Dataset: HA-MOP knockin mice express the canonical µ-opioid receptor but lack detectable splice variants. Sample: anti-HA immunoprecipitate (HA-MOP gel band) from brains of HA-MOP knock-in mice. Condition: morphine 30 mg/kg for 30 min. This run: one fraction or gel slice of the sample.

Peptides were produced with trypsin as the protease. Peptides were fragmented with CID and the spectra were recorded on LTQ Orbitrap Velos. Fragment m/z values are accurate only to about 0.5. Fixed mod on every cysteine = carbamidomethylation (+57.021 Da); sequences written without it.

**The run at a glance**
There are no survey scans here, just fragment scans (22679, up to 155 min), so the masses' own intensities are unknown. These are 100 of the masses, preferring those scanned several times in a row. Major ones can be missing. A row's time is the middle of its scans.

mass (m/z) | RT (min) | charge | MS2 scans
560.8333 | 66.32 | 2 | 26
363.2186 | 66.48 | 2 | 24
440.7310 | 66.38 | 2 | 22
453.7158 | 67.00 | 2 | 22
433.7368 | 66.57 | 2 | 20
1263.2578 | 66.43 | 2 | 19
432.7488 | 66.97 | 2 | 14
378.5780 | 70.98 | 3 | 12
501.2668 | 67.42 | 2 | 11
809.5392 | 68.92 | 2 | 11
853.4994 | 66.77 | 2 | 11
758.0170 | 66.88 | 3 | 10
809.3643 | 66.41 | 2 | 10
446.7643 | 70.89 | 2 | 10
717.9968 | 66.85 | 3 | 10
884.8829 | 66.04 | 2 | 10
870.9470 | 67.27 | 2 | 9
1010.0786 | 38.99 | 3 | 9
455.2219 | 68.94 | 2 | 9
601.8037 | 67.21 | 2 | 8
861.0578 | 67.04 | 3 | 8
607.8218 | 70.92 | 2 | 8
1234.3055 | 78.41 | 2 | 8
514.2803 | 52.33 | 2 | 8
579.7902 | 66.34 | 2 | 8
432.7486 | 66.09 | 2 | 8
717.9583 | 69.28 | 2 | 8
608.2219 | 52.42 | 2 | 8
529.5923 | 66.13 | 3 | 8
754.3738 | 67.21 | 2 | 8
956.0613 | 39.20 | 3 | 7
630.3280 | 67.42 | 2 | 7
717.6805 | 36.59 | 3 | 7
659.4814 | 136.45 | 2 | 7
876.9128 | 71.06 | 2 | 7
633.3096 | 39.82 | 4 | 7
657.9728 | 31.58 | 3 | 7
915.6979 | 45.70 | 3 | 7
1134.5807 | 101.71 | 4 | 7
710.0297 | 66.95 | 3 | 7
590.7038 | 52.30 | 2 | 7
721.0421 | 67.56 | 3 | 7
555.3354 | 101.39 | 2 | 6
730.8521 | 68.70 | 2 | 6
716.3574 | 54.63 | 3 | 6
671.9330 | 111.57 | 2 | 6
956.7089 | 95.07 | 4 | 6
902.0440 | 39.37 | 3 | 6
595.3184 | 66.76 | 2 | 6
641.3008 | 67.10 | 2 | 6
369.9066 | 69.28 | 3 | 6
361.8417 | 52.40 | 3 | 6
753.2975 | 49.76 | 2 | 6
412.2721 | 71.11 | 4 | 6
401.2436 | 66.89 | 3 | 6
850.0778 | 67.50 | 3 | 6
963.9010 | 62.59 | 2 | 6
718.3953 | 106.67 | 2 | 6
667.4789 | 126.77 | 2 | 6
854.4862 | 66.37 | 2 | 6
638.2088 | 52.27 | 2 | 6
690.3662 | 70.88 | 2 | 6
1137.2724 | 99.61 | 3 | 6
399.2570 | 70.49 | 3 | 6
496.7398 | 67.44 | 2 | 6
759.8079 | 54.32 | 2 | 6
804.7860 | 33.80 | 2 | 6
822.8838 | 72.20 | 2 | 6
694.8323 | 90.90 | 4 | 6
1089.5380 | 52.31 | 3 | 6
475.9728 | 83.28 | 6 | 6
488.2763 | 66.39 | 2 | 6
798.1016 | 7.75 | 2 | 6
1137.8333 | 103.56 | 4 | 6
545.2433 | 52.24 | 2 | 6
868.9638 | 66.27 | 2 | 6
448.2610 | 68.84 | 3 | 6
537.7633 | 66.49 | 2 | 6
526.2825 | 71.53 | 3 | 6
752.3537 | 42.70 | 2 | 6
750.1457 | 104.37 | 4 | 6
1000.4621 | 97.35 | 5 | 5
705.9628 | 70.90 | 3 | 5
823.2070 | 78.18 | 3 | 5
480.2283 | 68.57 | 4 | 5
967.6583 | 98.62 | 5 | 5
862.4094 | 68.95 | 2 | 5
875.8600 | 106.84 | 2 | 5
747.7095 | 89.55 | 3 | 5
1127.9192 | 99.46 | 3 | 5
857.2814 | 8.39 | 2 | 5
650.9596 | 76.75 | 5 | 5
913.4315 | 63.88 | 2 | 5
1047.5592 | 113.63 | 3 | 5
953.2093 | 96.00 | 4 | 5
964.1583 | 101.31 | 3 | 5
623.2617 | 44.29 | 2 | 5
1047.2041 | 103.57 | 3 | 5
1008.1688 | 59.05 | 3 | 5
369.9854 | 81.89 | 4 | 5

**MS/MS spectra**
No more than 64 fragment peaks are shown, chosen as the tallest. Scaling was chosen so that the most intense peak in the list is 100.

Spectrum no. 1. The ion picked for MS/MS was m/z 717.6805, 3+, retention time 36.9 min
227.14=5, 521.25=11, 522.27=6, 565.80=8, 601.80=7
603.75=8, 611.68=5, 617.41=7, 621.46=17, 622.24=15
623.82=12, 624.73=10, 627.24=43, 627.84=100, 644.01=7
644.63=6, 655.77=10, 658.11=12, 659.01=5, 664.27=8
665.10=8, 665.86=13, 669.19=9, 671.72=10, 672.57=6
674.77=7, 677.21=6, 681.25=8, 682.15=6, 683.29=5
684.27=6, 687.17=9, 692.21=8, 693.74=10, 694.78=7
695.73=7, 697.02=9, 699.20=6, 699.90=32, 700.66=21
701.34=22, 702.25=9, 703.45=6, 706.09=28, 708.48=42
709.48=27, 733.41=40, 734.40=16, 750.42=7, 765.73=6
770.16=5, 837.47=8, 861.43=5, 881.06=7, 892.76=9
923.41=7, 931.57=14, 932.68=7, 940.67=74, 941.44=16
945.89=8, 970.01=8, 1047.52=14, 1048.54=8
Candidates:
#1 TGLPPSRN[Deamidated]STSSQSQTSTASR: 40%
#2 TGLPPSRNSTSSQ[Deamidated]SQTSTASR: 35%
Localization is not certain.
Peak identities (top candidate):
y5	521.25
y7	750.42
y8	837.47
y13^2	664.27
y18^2	940.67
y18^3	627.24
b13^2	658.11
b14^2	701.34
b19^2	945.89
y7-NH3	733.41
y18-H2O^2	931.57
b7-NH3 or b14-H2O^2	692.21
y7-NH3 isotope	734.40

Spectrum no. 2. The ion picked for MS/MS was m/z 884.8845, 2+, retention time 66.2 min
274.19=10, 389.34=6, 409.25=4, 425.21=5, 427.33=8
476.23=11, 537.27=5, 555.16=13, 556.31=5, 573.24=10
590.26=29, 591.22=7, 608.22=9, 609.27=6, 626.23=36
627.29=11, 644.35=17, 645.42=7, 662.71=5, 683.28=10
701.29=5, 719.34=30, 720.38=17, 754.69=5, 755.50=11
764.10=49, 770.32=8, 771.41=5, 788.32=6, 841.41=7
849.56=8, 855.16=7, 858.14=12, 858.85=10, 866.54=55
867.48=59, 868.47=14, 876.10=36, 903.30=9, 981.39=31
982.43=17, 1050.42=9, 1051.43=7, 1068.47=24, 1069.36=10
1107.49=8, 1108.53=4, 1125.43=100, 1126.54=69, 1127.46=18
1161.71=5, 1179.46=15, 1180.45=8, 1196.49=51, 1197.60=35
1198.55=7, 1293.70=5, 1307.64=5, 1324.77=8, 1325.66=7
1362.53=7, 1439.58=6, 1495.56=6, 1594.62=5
Candidates:
#1 ELSDQAGSDFENSDVR: 99%
Peak identities:
y2	274.19
y3	389.34
y4	476.23
y5	590.26
y6	719.34
y7	866.54
y8	981.39
y9	1068.47
y10	1125.43
y11	1196.49
y12^2	662.71
y13	1439.58
y14^2	764.10
b5	573.24
b6	644.35
b8	788.32
b9	903.30
b10	1050.42
b11	1179.46
b12	1293.70
b14	1495.56
b15	1594.62
y10-H2O	1107.49
y12-NH3	1307.64
b5-H2O	555.16
b6-H2O	626.23
b7-H2O	683.28
b8-H2O	770.32
b13-H2O	1362.53
prec-H2O^2	876.10
y5 isotope	591.22
b6 isotope	645.42
y6 isotope	720.38
y8 isotope	982.43
y9 isotope	1069.36
y10 isotope	1126.54
b11 isotope	1180.45
y11 isotope	1197.60

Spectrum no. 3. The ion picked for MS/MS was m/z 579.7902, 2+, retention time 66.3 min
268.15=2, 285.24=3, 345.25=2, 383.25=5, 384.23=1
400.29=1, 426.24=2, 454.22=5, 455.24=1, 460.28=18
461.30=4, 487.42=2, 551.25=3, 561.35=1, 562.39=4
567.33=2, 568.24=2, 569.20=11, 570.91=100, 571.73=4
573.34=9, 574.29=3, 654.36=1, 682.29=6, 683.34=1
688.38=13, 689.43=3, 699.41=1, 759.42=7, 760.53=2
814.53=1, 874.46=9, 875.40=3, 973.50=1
Candidates:
#1 QGVDADIN[Deamidated]GLR: 99%
Peak identities:
y3	345.25
y4	460.28
y5	573.34
y6	688.38
y7	759.42
y8	874.46
b3	285.24
b3-NH3	268.15
b4-NH3	383.25
b5-NH3	454.22
b6-H2O	568.24
b6-NH3	569.20
b7-NH3	682.29
prec-H2O^2	570.91
b4-NH3 isotope	384.23
b5-NH3 isotope	455.24
y4 isotope	461.30
y5 isotope	574.29
b7-NH3 isotope	683.34
y6 isotope	689.43
y7 isotope	760.53
y8 isotope	875.40

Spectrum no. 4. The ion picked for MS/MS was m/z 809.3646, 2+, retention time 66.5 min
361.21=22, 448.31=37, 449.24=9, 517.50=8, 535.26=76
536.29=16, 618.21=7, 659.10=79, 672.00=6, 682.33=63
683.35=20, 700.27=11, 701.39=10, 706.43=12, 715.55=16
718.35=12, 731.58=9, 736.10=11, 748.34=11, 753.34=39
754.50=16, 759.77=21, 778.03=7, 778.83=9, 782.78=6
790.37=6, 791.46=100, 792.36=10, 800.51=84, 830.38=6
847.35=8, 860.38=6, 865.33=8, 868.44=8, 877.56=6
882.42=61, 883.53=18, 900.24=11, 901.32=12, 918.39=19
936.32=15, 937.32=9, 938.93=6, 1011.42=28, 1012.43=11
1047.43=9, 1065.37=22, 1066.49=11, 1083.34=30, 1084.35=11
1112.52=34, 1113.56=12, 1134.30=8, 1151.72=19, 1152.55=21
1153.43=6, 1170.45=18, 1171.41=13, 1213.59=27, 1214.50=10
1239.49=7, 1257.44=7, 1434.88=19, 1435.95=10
Candidates:
#1 STSETTEEAFSSSVR: 99%
Peak identities:
y3	361.21
y4	448.31
y5	535.26
y6	682.33
y7	753.34
y8	882.42
y9	1011.42
y10	1112.52
y11	1213.59
y12^2	672.00
y13^2	715.55
b8	865.33
b9	936.32
b10	1083.34
b11	1170.45
b12	1257.44
y13-H2O^2	706.43
b7-H2O	718.35
b8-H2O	847.35
b9-H2O	918.39
b10-H2O	1065.37
b12-H2O	1239.49
prec-H2O^2	800.51
y4 isotope	449.24
y5 isotope	536.29
y6 isotope	683.35
y7 isotope	754.50
y8 isotope	883.53
b9 isotope	937.32
y9 isotope	1012.43
b10-H2O isotope	1066.49
b10 isotope	1084.35
y10 isotope	1113.56
b11 isotope	1171.41
y11 isotope	1214.50

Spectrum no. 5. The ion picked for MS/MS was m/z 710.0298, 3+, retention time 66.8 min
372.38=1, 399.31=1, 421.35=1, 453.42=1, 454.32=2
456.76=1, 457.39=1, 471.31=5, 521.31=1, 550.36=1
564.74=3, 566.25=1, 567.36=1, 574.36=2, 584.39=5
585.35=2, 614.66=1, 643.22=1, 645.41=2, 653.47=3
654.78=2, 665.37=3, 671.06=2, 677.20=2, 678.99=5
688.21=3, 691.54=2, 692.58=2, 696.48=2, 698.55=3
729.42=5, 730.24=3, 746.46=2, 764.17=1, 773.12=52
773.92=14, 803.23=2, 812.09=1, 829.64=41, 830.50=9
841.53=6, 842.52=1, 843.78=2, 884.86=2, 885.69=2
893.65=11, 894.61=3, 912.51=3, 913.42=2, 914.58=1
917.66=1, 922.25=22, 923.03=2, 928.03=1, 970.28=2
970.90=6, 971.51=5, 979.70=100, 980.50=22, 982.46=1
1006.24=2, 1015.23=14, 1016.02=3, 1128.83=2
Candidates:
#1 VADGQISTEVSEAPVASDKPK: 99%
Peak identities:
y8	841.53
y9	912.51
y11^2	564.74
y13^2	678.99
y14^2	729.42
y15^2	773.12
y16^2	829.64
y17^2	893.65
y18^2	922.25
y19^2	979.70
y20^2	1015.23
y20^3	677.20
b5	471.31
b6	584.39
b5-NH3	454.32
b6 isotope	585.35
y8 isotope	842.52

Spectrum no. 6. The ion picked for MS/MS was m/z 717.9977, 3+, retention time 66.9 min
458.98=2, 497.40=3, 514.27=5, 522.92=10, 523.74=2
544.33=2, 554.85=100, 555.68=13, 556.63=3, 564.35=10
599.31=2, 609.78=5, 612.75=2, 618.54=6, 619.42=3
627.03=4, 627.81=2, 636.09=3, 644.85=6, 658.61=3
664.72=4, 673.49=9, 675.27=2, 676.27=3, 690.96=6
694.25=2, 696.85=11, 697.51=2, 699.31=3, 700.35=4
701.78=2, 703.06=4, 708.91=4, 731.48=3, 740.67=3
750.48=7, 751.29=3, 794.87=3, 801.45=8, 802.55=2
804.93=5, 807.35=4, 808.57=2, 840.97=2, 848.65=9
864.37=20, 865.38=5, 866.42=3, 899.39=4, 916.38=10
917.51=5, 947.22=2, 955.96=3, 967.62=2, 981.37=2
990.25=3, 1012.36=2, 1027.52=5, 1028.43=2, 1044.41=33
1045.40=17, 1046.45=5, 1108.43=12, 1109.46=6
Candidates:
#1 LKNTSEQDQPM[Oxidation]GGWEM[Oxidation]IR: 99%
Peak identities:
y4	564.35
y5	750.48
y6	807.35
y7	864.37
y9	1108.43
y9^2	554.85
y14^2	848.65
b5	544.33
b7	801.45
b8	916.38
b9	1044.41
b9^2	522.92
b12^2 or b6	673.49
y5 isotope	751.29
b7 isotope	802.55
y7 isotope	865.38
b8 isotope	917.51
b9 isotope	1045.40
y9 isotope	1109.46

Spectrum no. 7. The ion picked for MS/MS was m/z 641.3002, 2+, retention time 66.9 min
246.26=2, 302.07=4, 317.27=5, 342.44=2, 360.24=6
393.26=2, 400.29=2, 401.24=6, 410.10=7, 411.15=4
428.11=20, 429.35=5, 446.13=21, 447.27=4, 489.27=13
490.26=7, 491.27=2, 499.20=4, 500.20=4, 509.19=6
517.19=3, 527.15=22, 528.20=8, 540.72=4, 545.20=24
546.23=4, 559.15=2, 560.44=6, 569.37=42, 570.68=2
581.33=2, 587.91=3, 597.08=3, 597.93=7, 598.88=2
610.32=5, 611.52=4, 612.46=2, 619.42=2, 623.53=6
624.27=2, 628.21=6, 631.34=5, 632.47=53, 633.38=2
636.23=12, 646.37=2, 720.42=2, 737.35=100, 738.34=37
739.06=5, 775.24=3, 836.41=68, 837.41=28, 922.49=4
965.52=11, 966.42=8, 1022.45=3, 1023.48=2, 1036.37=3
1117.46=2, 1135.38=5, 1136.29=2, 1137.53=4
Candidates:
#1 SGN[Deamidated]GEVTFENVK: 95%
Peak identities:
y2	246.26
y3	360.24
y4	489.27
y5	636.23
y6	737.35
y7	836.41
y8	965.52
y9	1022.45
y10	1137.53
y10^2	569.37
b5	446.13
b6	545.20
b7	646.37
b9	922.49
b10	1036.37
b11	1135.38
b5-H2O	428.11
b6-H2O	527.15
b7-H2O	628.21
b8-H2O	775.24
b11-H2O	1117.46
a6	517.19
prec-H2O^2	632.47
b5 isotope	447.27
b6 isotope	546.23
y6 isotope	738.34
y7 isotope	837.41
y8 isotope	966.42
y9 isotope	1023.48
b11 isotope	1136.29

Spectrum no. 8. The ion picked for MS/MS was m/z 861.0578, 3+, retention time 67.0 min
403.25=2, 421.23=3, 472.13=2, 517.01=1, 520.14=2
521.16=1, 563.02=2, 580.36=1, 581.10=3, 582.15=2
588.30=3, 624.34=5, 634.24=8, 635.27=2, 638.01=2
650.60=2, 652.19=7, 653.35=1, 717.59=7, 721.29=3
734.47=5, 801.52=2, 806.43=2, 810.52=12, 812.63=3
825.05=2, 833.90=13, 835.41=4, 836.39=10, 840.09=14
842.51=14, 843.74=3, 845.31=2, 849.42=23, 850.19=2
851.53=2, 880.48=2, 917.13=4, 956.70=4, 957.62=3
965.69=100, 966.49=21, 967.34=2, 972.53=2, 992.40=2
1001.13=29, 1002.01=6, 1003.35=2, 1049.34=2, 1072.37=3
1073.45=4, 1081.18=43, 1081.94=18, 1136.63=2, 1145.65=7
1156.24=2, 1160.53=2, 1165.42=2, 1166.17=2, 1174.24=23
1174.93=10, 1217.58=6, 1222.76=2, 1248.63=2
Candidates:
#1 M[Oxidation]SGECAPNVSVSVSTSHTTISGGGSR: 99%
Peak identities:
y6	520.14
y8	734.47
y9	835.41
y10	972.53
y17^2	810.52
y19^2	917.13
y20^2	965.69
y21^2	1001.13
y22^2	1081.18
y23^2	1145.65
y24^2	1174.24
b4	421.23
b5	581.10
b6	652.19
b6-H2O	634.24
b6-H2O isotope	635.27
b6 isotope	653.35

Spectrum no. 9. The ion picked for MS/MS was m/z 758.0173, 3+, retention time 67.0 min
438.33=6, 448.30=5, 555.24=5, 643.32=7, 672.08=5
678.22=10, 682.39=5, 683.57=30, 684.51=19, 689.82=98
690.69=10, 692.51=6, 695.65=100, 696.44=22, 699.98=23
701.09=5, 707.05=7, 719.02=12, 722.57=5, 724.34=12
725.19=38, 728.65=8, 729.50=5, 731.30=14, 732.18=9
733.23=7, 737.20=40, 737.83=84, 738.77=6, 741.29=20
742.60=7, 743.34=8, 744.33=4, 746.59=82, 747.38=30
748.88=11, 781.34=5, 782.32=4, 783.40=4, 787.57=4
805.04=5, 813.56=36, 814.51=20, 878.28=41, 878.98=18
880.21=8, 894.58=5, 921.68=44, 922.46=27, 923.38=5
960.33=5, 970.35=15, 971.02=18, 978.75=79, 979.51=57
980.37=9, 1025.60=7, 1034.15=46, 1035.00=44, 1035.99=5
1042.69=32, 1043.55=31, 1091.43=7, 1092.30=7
Candidates:
#1 TSQNSELNNM[Oxidation]QDLVEDYKK: 99%
Peak identities:
y3	438.33
y5	682.39
y6	781.34
y7	894.58
y11^2	699.98
y13^2	813.56
y14^2	878.28
y15^2	921.68
y16^2	978.75
y17^2	1042.69
y17^3	695.65
y18^3	724.34
b12^2	689.82
b13^2	746.59
b7-NH3	743.34
b7-NH3 isotope	744.33

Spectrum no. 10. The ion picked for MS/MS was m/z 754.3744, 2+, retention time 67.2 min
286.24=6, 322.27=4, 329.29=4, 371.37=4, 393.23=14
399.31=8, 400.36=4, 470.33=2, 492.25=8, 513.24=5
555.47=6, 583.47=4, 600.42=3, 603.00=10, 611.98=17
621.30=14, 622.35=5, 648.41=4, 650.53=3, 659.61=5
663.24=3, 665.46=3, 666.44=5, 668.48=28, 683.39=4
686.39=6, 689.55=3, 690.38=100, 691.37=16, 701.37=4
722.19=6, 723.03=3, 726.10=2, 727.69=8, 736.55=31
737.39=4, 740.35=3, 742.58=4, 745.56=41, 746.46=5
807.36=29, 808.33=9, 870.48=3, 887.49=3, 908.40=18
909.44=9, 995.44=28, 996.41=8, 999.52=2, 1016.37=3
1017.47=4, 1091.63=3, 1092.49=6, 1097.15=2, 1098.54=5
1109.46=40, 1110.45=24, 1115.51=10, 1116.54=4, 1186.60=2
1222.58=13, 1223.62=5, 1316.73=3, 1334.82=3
Candidates:
#1 TALINSTGEEVAM[Oxidation]R: 99%
Peak identities:
y2	322.27
y3	393.23
y4	492.25
y5	621.30
y7	807.36
y8	908.40
y9	995.44
y10	1109.46
y11	1222.58
y11^2	611.98
y12^2	668.48
b3	286.24
b4	399.31
b5	513.24
b6	600.42
b7	701.37
b9	887.49
b10	1016.37
b11	1115.51
b12	1186.60
y10-NH3	1092.49
y11-H2O^2	603.00
b7-H2O	683.39
b8-H2O	740.35
b9-NH3	870.48
b10-NH3	999.52
b11-NH3	1098.54
prec-H2O^2	745.56
y5 isotope	622.35
y7 isotope	808.33
y8 isotope	909.44
y9 isotope	996.41
y10 isotope	1110.45
b11 isotope	1116.54
y11 isotope	1223.62

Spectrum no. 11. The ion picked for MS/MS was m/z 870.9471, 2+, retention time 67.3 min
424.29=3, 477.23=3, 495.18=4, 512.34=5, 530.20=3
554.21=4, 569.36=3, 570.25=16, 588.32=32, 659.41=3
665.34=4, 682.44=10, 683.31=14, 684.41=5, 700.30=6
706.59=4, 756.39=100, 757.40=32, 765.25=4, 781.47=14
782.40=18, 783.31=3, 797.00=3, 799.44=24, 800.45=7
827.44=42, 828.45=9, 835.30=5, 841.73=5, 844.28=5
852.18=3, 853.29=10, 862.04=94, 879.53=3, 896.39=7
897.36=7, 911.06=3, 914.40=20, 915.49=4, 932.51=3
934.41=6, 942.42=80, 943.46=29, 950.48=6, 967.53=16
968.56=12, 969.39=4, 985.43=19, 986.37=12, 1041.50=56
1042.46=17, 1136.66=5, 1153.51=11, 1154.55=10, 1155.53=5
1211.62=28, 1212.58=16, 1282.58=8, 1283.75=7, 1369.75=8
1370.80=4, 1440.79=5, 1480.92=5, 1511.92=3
Candidates:
#1 QTAASAGLVDAPAPSAASR: 99%
Peak identities:
y6	588.32
y7	659.41
y8	756.39
y9	827.44
y10	942.42
y11	1041.50
y12	1154.55
y13	1211.62
y14	1282.58
y15	1369.75
y16	1440.79
b6	530.20
b8	700.30
b9	799.44
b10	914.40
b11	985.43
b13	1153.51
b8-H2O	682.44
b8-NH3	683.31
b9-H2O	781.47
b9-NH3	782.40
b10-H2O	896.39
b10-NH3	897.36
b11-H2O	967.53
b7-NH3 or y6-H2O	570.25
prec-H2O^2	862.04
b8-NH3 isotope	684.41
y8 isotope	757.40
b9-NH3 isotope	783.31
b9 isotope	800.45
y9 isotope	828.45
b10 isotope	915.49
y10 isotope	943.46
b11-H2O isotope	968.56
b11 isotope	986.37
y11 isotope	1042.46
y12 isotope	1155.53
y13 isotope	1212.58
y14 isotope	1283.75
y15 isotope	1370.80

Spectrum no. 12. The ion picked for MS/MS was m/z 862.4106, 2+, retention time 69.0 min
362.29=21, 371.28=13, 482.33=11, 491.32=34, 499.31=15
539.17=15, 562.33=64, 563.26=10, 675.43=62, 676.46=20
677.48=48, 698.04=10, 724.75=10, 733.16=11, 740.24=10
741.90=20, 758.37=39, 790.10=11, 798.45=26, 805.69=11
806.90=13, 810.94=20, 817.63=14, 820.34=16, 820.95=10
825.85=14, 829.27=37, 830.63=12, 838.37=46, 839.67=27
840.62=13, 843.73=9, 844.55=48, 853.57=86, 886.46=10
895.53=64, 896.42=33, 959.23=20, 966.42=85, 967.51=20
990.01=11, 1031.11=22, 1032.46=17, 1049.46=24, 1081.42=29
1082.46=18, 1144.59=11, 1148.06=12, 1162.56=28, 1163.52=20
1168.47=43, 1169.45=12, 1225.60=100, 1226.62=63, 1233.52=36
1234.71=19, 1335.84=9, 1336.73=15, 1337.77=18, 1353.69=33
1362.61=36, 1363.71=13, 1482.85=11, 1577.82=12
Candidates:
#1 AGLEQGSDAGYLAESQK: 99%
Peak identities:
y3	362.29
y4	491.32
y5	562.33
y6	675.43
y7	838.37
y8	895.53
y9	966.42
y10	1081.42
y11	1168.47
y12	1225.60
y13	1353.69
y13^2	677.48
y14	1482.85
y14^2	741.90
y15^2	798.45
b4	371.28
b5	499.31
b8	758.37
b9	829.27
b10	886.46
b11	1049.46
b12	1162.56
b13	1233.52
b14	1362.61
b16	1577.82
y7-H2O	820.34
b5-NH3	482.33
b6-NH3	539.17
b8-H2O	740.24
b11-NH3	1032.46
b12-H2O	1144.59
prec-H2O^2	853.57
y5 isotope	563.26
y6 isotope	676.46
y8 isotope	896.42
y9 isotope	967.51
y10 isotope	1082.46
b12 isotope	1163.52
y11 isotope	1169.45
y12 isotope	1226.62
b13 isotope	1234.71
b14 isotope	1363.71

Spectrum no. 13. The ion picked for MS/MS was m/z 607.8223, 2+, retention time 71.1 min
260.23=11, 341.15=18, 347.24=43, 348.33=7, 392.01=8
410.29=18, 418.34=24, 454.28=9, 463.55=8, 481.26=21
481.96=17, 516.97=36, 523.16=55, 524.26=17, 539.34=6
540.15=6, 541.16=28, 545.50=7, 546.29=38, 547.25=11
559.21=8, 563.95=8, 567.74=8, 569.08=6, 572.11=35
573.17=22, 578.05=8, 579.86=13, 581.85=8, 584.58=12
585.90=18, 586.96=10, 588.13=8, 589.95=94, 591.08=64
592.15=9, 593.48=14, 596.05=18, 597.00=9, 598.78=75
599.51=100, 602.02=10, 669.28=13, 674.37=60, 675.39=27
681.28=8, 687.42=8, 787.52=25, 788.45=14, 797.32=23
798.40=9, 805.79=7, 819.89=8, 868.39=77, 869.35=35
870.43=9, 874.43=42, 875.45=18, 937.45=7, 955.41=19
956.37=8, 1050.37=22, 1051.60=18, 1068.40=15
Candidates:
#1 [Gln->pyro-Glu]-QAASSLQQASLK: 99%
Peak identities:
y2	260.23
y3	347.24
y4	418.34
y5	546.29
y6	674.37
y7	787.52
y8	874.43
y9^2	481.26
y10^2	516.97
b4	341.15
b6	541.16
b7	669.28
b8	797.32
b9	868.39
b10	955.41
b11	1068.40
b10-H2O	937.45
prec-H2O^2	598.78
y5 isotope	547.25
y6 isotope	675.39
y7 isotope	788.45
b8 isotope	798.40
b9 isotope	869.35
y8 isotope	875.45
b10 isotope	956.37

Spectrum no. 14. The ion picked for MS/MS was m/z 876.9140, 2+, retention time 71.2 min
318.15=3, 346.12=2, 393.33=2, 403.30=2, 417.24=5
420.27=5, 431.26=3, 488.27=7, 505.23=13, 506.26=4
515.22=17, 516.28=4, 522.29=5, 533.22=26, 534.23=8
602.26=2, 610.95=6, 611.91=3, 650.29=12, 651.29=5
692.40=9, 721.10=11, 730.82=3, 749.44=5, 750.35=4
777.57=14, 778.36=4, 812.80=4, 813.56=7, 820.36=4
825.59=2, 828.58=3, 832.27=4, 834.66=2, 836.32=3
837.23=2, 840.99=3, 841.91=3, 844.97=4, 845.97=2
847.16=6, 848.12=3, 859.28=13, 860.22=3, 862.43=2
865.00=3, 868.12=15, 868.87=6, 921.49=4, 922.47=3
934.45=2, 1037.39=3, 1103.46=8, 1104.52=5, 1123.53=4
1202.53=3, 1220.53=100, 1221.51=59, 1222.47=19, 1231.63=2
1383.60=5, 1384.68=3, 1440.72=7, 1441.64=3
Candidates:
#1 GAALGYPSDTAVQEM[Oxidation]AR: 99%
Peak identities:
y4	522.29
y5	650.29
y6	749.44
y7	820.36
y8	921.49
y10	1123.53
y11	1220.53
y11^2	610.95
y12	1383.60
y12^2	692.40
y13	1440.72
y13^2	721.10
y14^2	777.57
b6	533.22
b9	832.27
b12	1103.46
b13	1231.63
y11-H2O	1202.53
b6-H2O	515.22
a6 or y4-NH3	505.23
prec-H2O^2	868.12
b6-H2O isotope	516.28
b6 isotope	534.23
y5 isotope	651.29
y8 isotope	922.47
b12 isotope	1104.52
y11 isotope	1221.51
y12 isotope	1384.68
y13 isotope	1441.64

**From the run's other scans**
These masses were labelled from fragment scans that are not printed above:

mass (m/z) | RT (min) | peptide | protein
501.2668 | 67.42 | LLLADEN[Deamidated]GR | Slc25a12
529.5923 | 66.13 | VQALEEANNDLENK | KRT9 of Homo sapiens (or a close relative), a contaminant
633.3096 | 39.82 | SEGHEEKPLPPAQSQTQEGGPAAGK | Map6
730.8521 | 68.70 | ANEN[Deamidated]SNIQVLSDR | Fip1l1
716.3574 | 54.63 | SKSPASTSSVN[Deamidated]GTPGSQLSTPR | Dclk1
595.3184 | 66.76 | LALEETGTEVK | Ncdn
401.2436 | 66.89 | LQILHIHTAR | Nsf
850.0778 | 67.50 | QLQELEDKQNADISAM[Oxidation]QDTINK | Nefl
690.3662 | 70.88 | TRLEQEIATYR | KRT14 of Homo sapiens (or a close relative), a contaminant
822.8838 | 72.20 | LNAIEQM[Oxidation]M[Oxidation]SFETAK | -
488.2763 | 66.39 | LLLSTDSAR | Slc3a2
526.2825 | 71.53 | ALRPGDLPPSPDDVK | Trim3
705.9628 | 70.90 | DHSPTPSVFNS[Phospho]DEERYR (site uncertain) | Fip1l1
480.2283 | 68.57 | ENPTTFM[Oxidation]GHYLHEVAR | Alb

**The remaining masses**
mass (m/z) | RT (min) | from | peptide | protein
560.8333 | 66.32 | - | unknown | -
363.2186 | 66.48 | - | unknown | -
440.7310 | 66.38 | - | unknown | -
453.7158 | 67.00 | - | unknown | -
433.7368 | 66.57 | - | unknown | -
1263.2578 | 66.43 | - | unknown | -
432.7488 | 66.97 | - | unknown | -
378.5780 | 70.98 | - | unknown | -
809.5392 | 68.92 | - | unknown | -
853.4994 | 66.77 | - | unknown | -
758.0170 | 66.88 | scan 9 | TSQNSELNNM[Oxidation]QDLVEDYKK | KRT2 of Homo sapiens (or a close relative), a contaminant
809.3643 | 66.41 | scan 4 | STSETTEEAFSSSVR | Immt
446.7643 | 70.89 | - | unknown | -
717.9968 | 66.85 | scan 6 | LKNTSEQDQPM[Oxidation]GGWEM[Oxidation]IR | Lmnb1
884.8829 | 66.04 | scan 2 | ELSDQAGSDFENSDVR | Hspa12a
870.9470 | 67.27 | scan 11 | QTAASAGLVDAPAPSAASR | Syn2
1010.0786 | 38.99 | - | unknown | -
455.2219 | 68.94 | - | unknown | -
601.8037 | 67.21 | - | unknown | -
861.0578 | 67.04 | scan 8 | M[Oxidation]SGECAPNVSVSVSTSHTTISGGGSR | KRT1 of Homo sapiens (or a close relative), a contaminant
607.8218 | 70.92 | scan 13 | [Gln->pyro-Glu]-QAASSLQQASLK | Hspa9
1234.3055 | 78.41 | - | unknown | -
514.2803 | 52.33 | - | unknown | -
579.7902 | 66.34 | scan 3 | QGVDADIN[Deamidated]GLR | KRT9 of Homo sapiens (or a close relative), a contaminant
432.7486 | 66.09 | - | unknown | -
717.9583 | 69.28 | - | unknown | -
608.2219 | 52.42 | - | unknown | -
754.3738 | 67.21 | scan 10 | TALINSTGEEVAM[Oxidation]R | Lmna
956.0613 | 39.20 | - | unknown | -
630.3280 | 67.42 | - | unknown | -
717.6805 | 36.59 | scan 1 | TGLPPSRN[Deamidated]STSSQSQTSTASR (only a guess) | Fip1l1, if the peptide is right
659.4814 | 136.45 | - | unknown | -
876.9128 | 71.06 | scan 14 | GAALGYPSDTAVQEM[Oxidation]AR | Efs
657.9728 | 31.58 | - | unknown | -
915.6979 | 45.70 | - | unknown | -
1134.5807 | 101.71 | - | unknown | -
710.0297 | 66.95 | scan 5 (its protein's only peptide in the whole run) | VADGQISTEVSEAPVASDKPK | Slc6a1 (rests on one peptide)
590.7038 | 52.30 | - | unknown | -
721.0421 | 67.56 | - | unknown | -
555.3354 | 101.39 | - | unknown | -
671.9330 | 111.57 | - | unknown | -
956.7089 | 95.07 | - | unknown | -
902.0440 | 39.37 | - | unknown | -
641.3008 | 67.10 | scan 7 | SGN[Deamidated]GEVTFENVK | Slc25a12
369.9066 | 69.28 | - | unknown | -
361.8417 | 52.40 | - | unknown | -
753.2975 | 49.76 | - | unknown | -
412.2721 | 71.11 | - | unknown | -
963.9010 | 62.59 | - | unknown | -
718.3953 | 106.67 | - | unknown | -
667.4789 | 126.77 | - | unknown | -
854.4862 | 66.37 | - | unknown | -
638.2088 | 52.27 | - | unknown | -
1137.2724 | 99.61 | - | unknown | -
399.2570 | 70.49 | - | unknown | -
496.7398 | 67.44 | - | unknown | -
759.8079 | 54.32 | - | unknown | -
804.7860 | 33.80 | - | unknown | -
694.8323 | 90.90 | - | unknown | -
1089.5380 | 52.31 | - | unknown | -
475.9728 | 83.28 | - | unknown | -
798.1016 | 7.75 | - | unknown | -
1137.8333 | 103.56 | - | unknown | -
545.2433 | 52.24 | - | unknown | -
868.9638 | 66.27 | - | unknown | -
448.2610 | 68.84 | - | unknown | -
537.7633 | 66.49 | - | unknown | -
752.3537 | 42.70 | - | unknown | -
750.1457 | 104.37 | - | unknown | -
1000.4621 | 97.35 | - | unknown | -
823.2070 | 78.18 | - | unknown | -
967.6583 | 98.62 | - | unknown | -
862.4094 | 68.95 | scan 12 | AGLEQGSDAGYLAESQK | Hadha
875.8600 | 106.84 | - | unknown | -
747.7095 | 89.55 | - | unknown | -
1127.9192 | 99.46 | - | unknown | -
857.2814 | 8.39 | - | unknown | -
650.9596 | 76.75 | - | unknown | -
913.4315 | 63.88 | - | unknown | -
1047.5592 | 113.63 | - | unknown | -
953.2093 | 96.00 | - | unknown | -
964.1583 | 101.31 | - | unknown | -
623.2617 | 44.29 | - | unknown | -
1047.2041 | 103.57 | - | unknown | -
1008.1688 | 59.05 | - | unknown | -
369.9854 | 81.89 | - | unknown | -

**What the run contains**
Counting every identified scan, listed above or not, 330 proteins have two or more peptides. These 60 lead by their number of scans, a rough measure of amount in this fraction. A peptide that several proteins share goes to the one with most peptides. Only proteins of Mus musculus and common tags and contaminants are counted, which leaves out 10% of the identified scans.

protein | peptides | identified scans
Trypsin (P00761, Sus scrofa), a common contaminant | 22 | 255
Lamin-B1 (Lmnb1, P14733) | 52 | 133
Keratin, type I cytoskeletal 9 (KRT9, P35527, Homo sapiens), a common contaminant | 40 | 124
Keratin, type II cytoskeletal 1 (KRT1, P04264, Homo sapiens), a common contaminant | 47 | 117
Heat shock cognate 71 kDa protein (Hspa8, P63017) | 35 | 92
Vesicle-fusing ATPase (Nsf, P46460) | 44 | 86
Lamin-B2 (Lmnb2, P21619) | 38 | 76
Electrogenic aspartate/glutamate antiporter SLC25A12, mitochondrial (Slc25a12, Q8BH59) | 32 | 74
Keratin, type II cytoskeletal 2 epidermal (KRT2, P35908, Homo sapiens), a common contaminant | 35 | 69
Prelamin-A/C (Lmna, P48678) | 34 | 67
Albumin (Alb, P07724) | 35 | 65
Synapsin-1 (Syn1, O88935) | 27 | 64
MICOS complex subunit Mic60 (Immt, Q8CAQ8) | 35 | 61
Neurofilament light polypeptide (Nefl, P08551) | 35 | 60
Hornerin (HRNR, Q86YZ3, Homo sapiens), a common contaminant | 19 | 57
Keratin, type I cytoskeletal 10 (KRT10, P13645, Homo sapiens), a common contaminant | 32 | 56
Aconitate hydratase, mitochondrial (Aco2, Q99KI0) | 31 | 55
Heat shock 70 kDa protein 12A (Hspa12a, Q8K0U4) | 27 | 53
Pre-mRNA 3'-end-processing factor FIP1 (Fip1l1, Q9D824) | 19 | 50
Albumin (ALB, P02769, Bos taurus), a common contaminant | 33 | 47
Stress-70 protein, mitochondrial (Hspa9, P38647) | 25 | 47
Tripartite motif-containing protein 3 (Trim3, Q9R1R2) | 24 | 44
V-type proton ATPase catalytic subunit A (Atp6v1a, P50516) | 28 | 41
Synapsin-2 (Syn2, Q64332) | 15 | 41
Rho GTPase-activating protein 26 (Arhgap26, Q6ZQ82) | 25 | 40
SH2 domain-containing protein 3C (Sh2d3c, Q9QZS8) | 26 | 39
Dynamin-1-like protein (Dnm1l, Q8K1M6) | 24 | 38
Serine/threonine-protein kinase DCLK1 (Dclk1, Q9JLM8) | 22 | 38
Dihydropyrimidinase-related protein 2 (Dpysl2, O08553) | 22 | 37
Endoplasmic reticulum chaperone BiP (Hspa5, P20029) | 25 | 36
ATP-dependent RNA helicase DDX3X (Ddx3x, Q62167) | 28 | 35
Microtubule-associated protein 6 (Map6, Q7TSJ2) | 17 | 35
Myristoylated alanine-rich C-kinase substrate (Marcks, P26645) | 13 | 35
Probable ATP-dependent RNA helicase DDX41 (Ddx41, Q91VN6) | 25 | 34
Lamina-associated polypeptide 2, isoforms alpha/zeta (Tmpo, Q61033) | 23 | 30
ATP-dependent 6-phosphofructokinase, muscle type (Pfkm, P47857) | 23 | 30
Cleavage and polyadenylation specificity factor subunit 3 (Cpsf3, Q9QXK7) | 20 | 30
Embryonal Fyn-associated substrate (Efs, Q64355) | 19 | 30
Keratin, type I cytoskeletal 14 (KRT14, P02533, Homo sapiens), a common contaminant | 15 | 30
NADH-ubiquinone oxidoreductase 75 kDa subunit, mitochondrial (Ndufs1, Q91VD9) | 21 | 27
Guanine nucleotide-binding protein-like 3 (Gnl3, Q8CI11) | 20 | 27
Immunoglobulin heavy constant mu (Ighm, P01872) | 16 | 27
Sodium/potassium-transporting ATPase subunit alpha-3 (Atp1a3, Q6PIC6) | 22 | 26
Keratin, type II cytoskeletal 5 (KRT5, P13647, Homo sapiens), a common contaminant | 20 | 26
Neurochondrin (Ncdn, Q9Z0E0) | 16 | 26
Succinate dehydrogenase [ubiquinone] flavoprotein subunit, mitochondrial (Sdha, Q8K2B3) | 17 | 25
Annexin A6 (Anxa6, P14824) | 17 | 25
CaM kinase-like vesicle-associated protein (Camkv, Q3UHL1) | 16 | 25
Glucose 1,6-bisphosphate synthase (Pgm2l1, Q8CAA7) | 18 | 24
ATP-dependent 6-phosphofructokinase, platelet type (Pfkp, Q9WUA3) | 16 | 24
Amino acid transporter heavy chain SLC3A2 (Slc3a2, P10852) | 15 | 24
Excitatory amino acid transporter 2 (Slc1a2, P43006) | 10 | 24
Protein-glutamine gamma-glutamyltransferase 2 (Tgm2, P21981) | 19 | 23
TP53-binding protein 1 (Tp53bp1, P70399) | 16 | 23
Trifunctional enzyme subunit alpha, mitochondrial (Hadha, Q8BMS1) | 12 | 23
Probable ATP-dependent RNA helicase DHX35 (Dhx35, A2ACQ1) | 15 | 22
Mitochondrial import receptor subunit TOM70 (Tomm70, Q9CZW5) | 14 | 22
Zinc finger protein Eos (Ikzf4, Q8C208) | 16 | 21
Transketolase (Tkt, P40142) | 16 | 20
Keratin, type II cytoskeletal 6A (KRT6A, P02538, Homo sapiens), a common contaminant | 12 | 20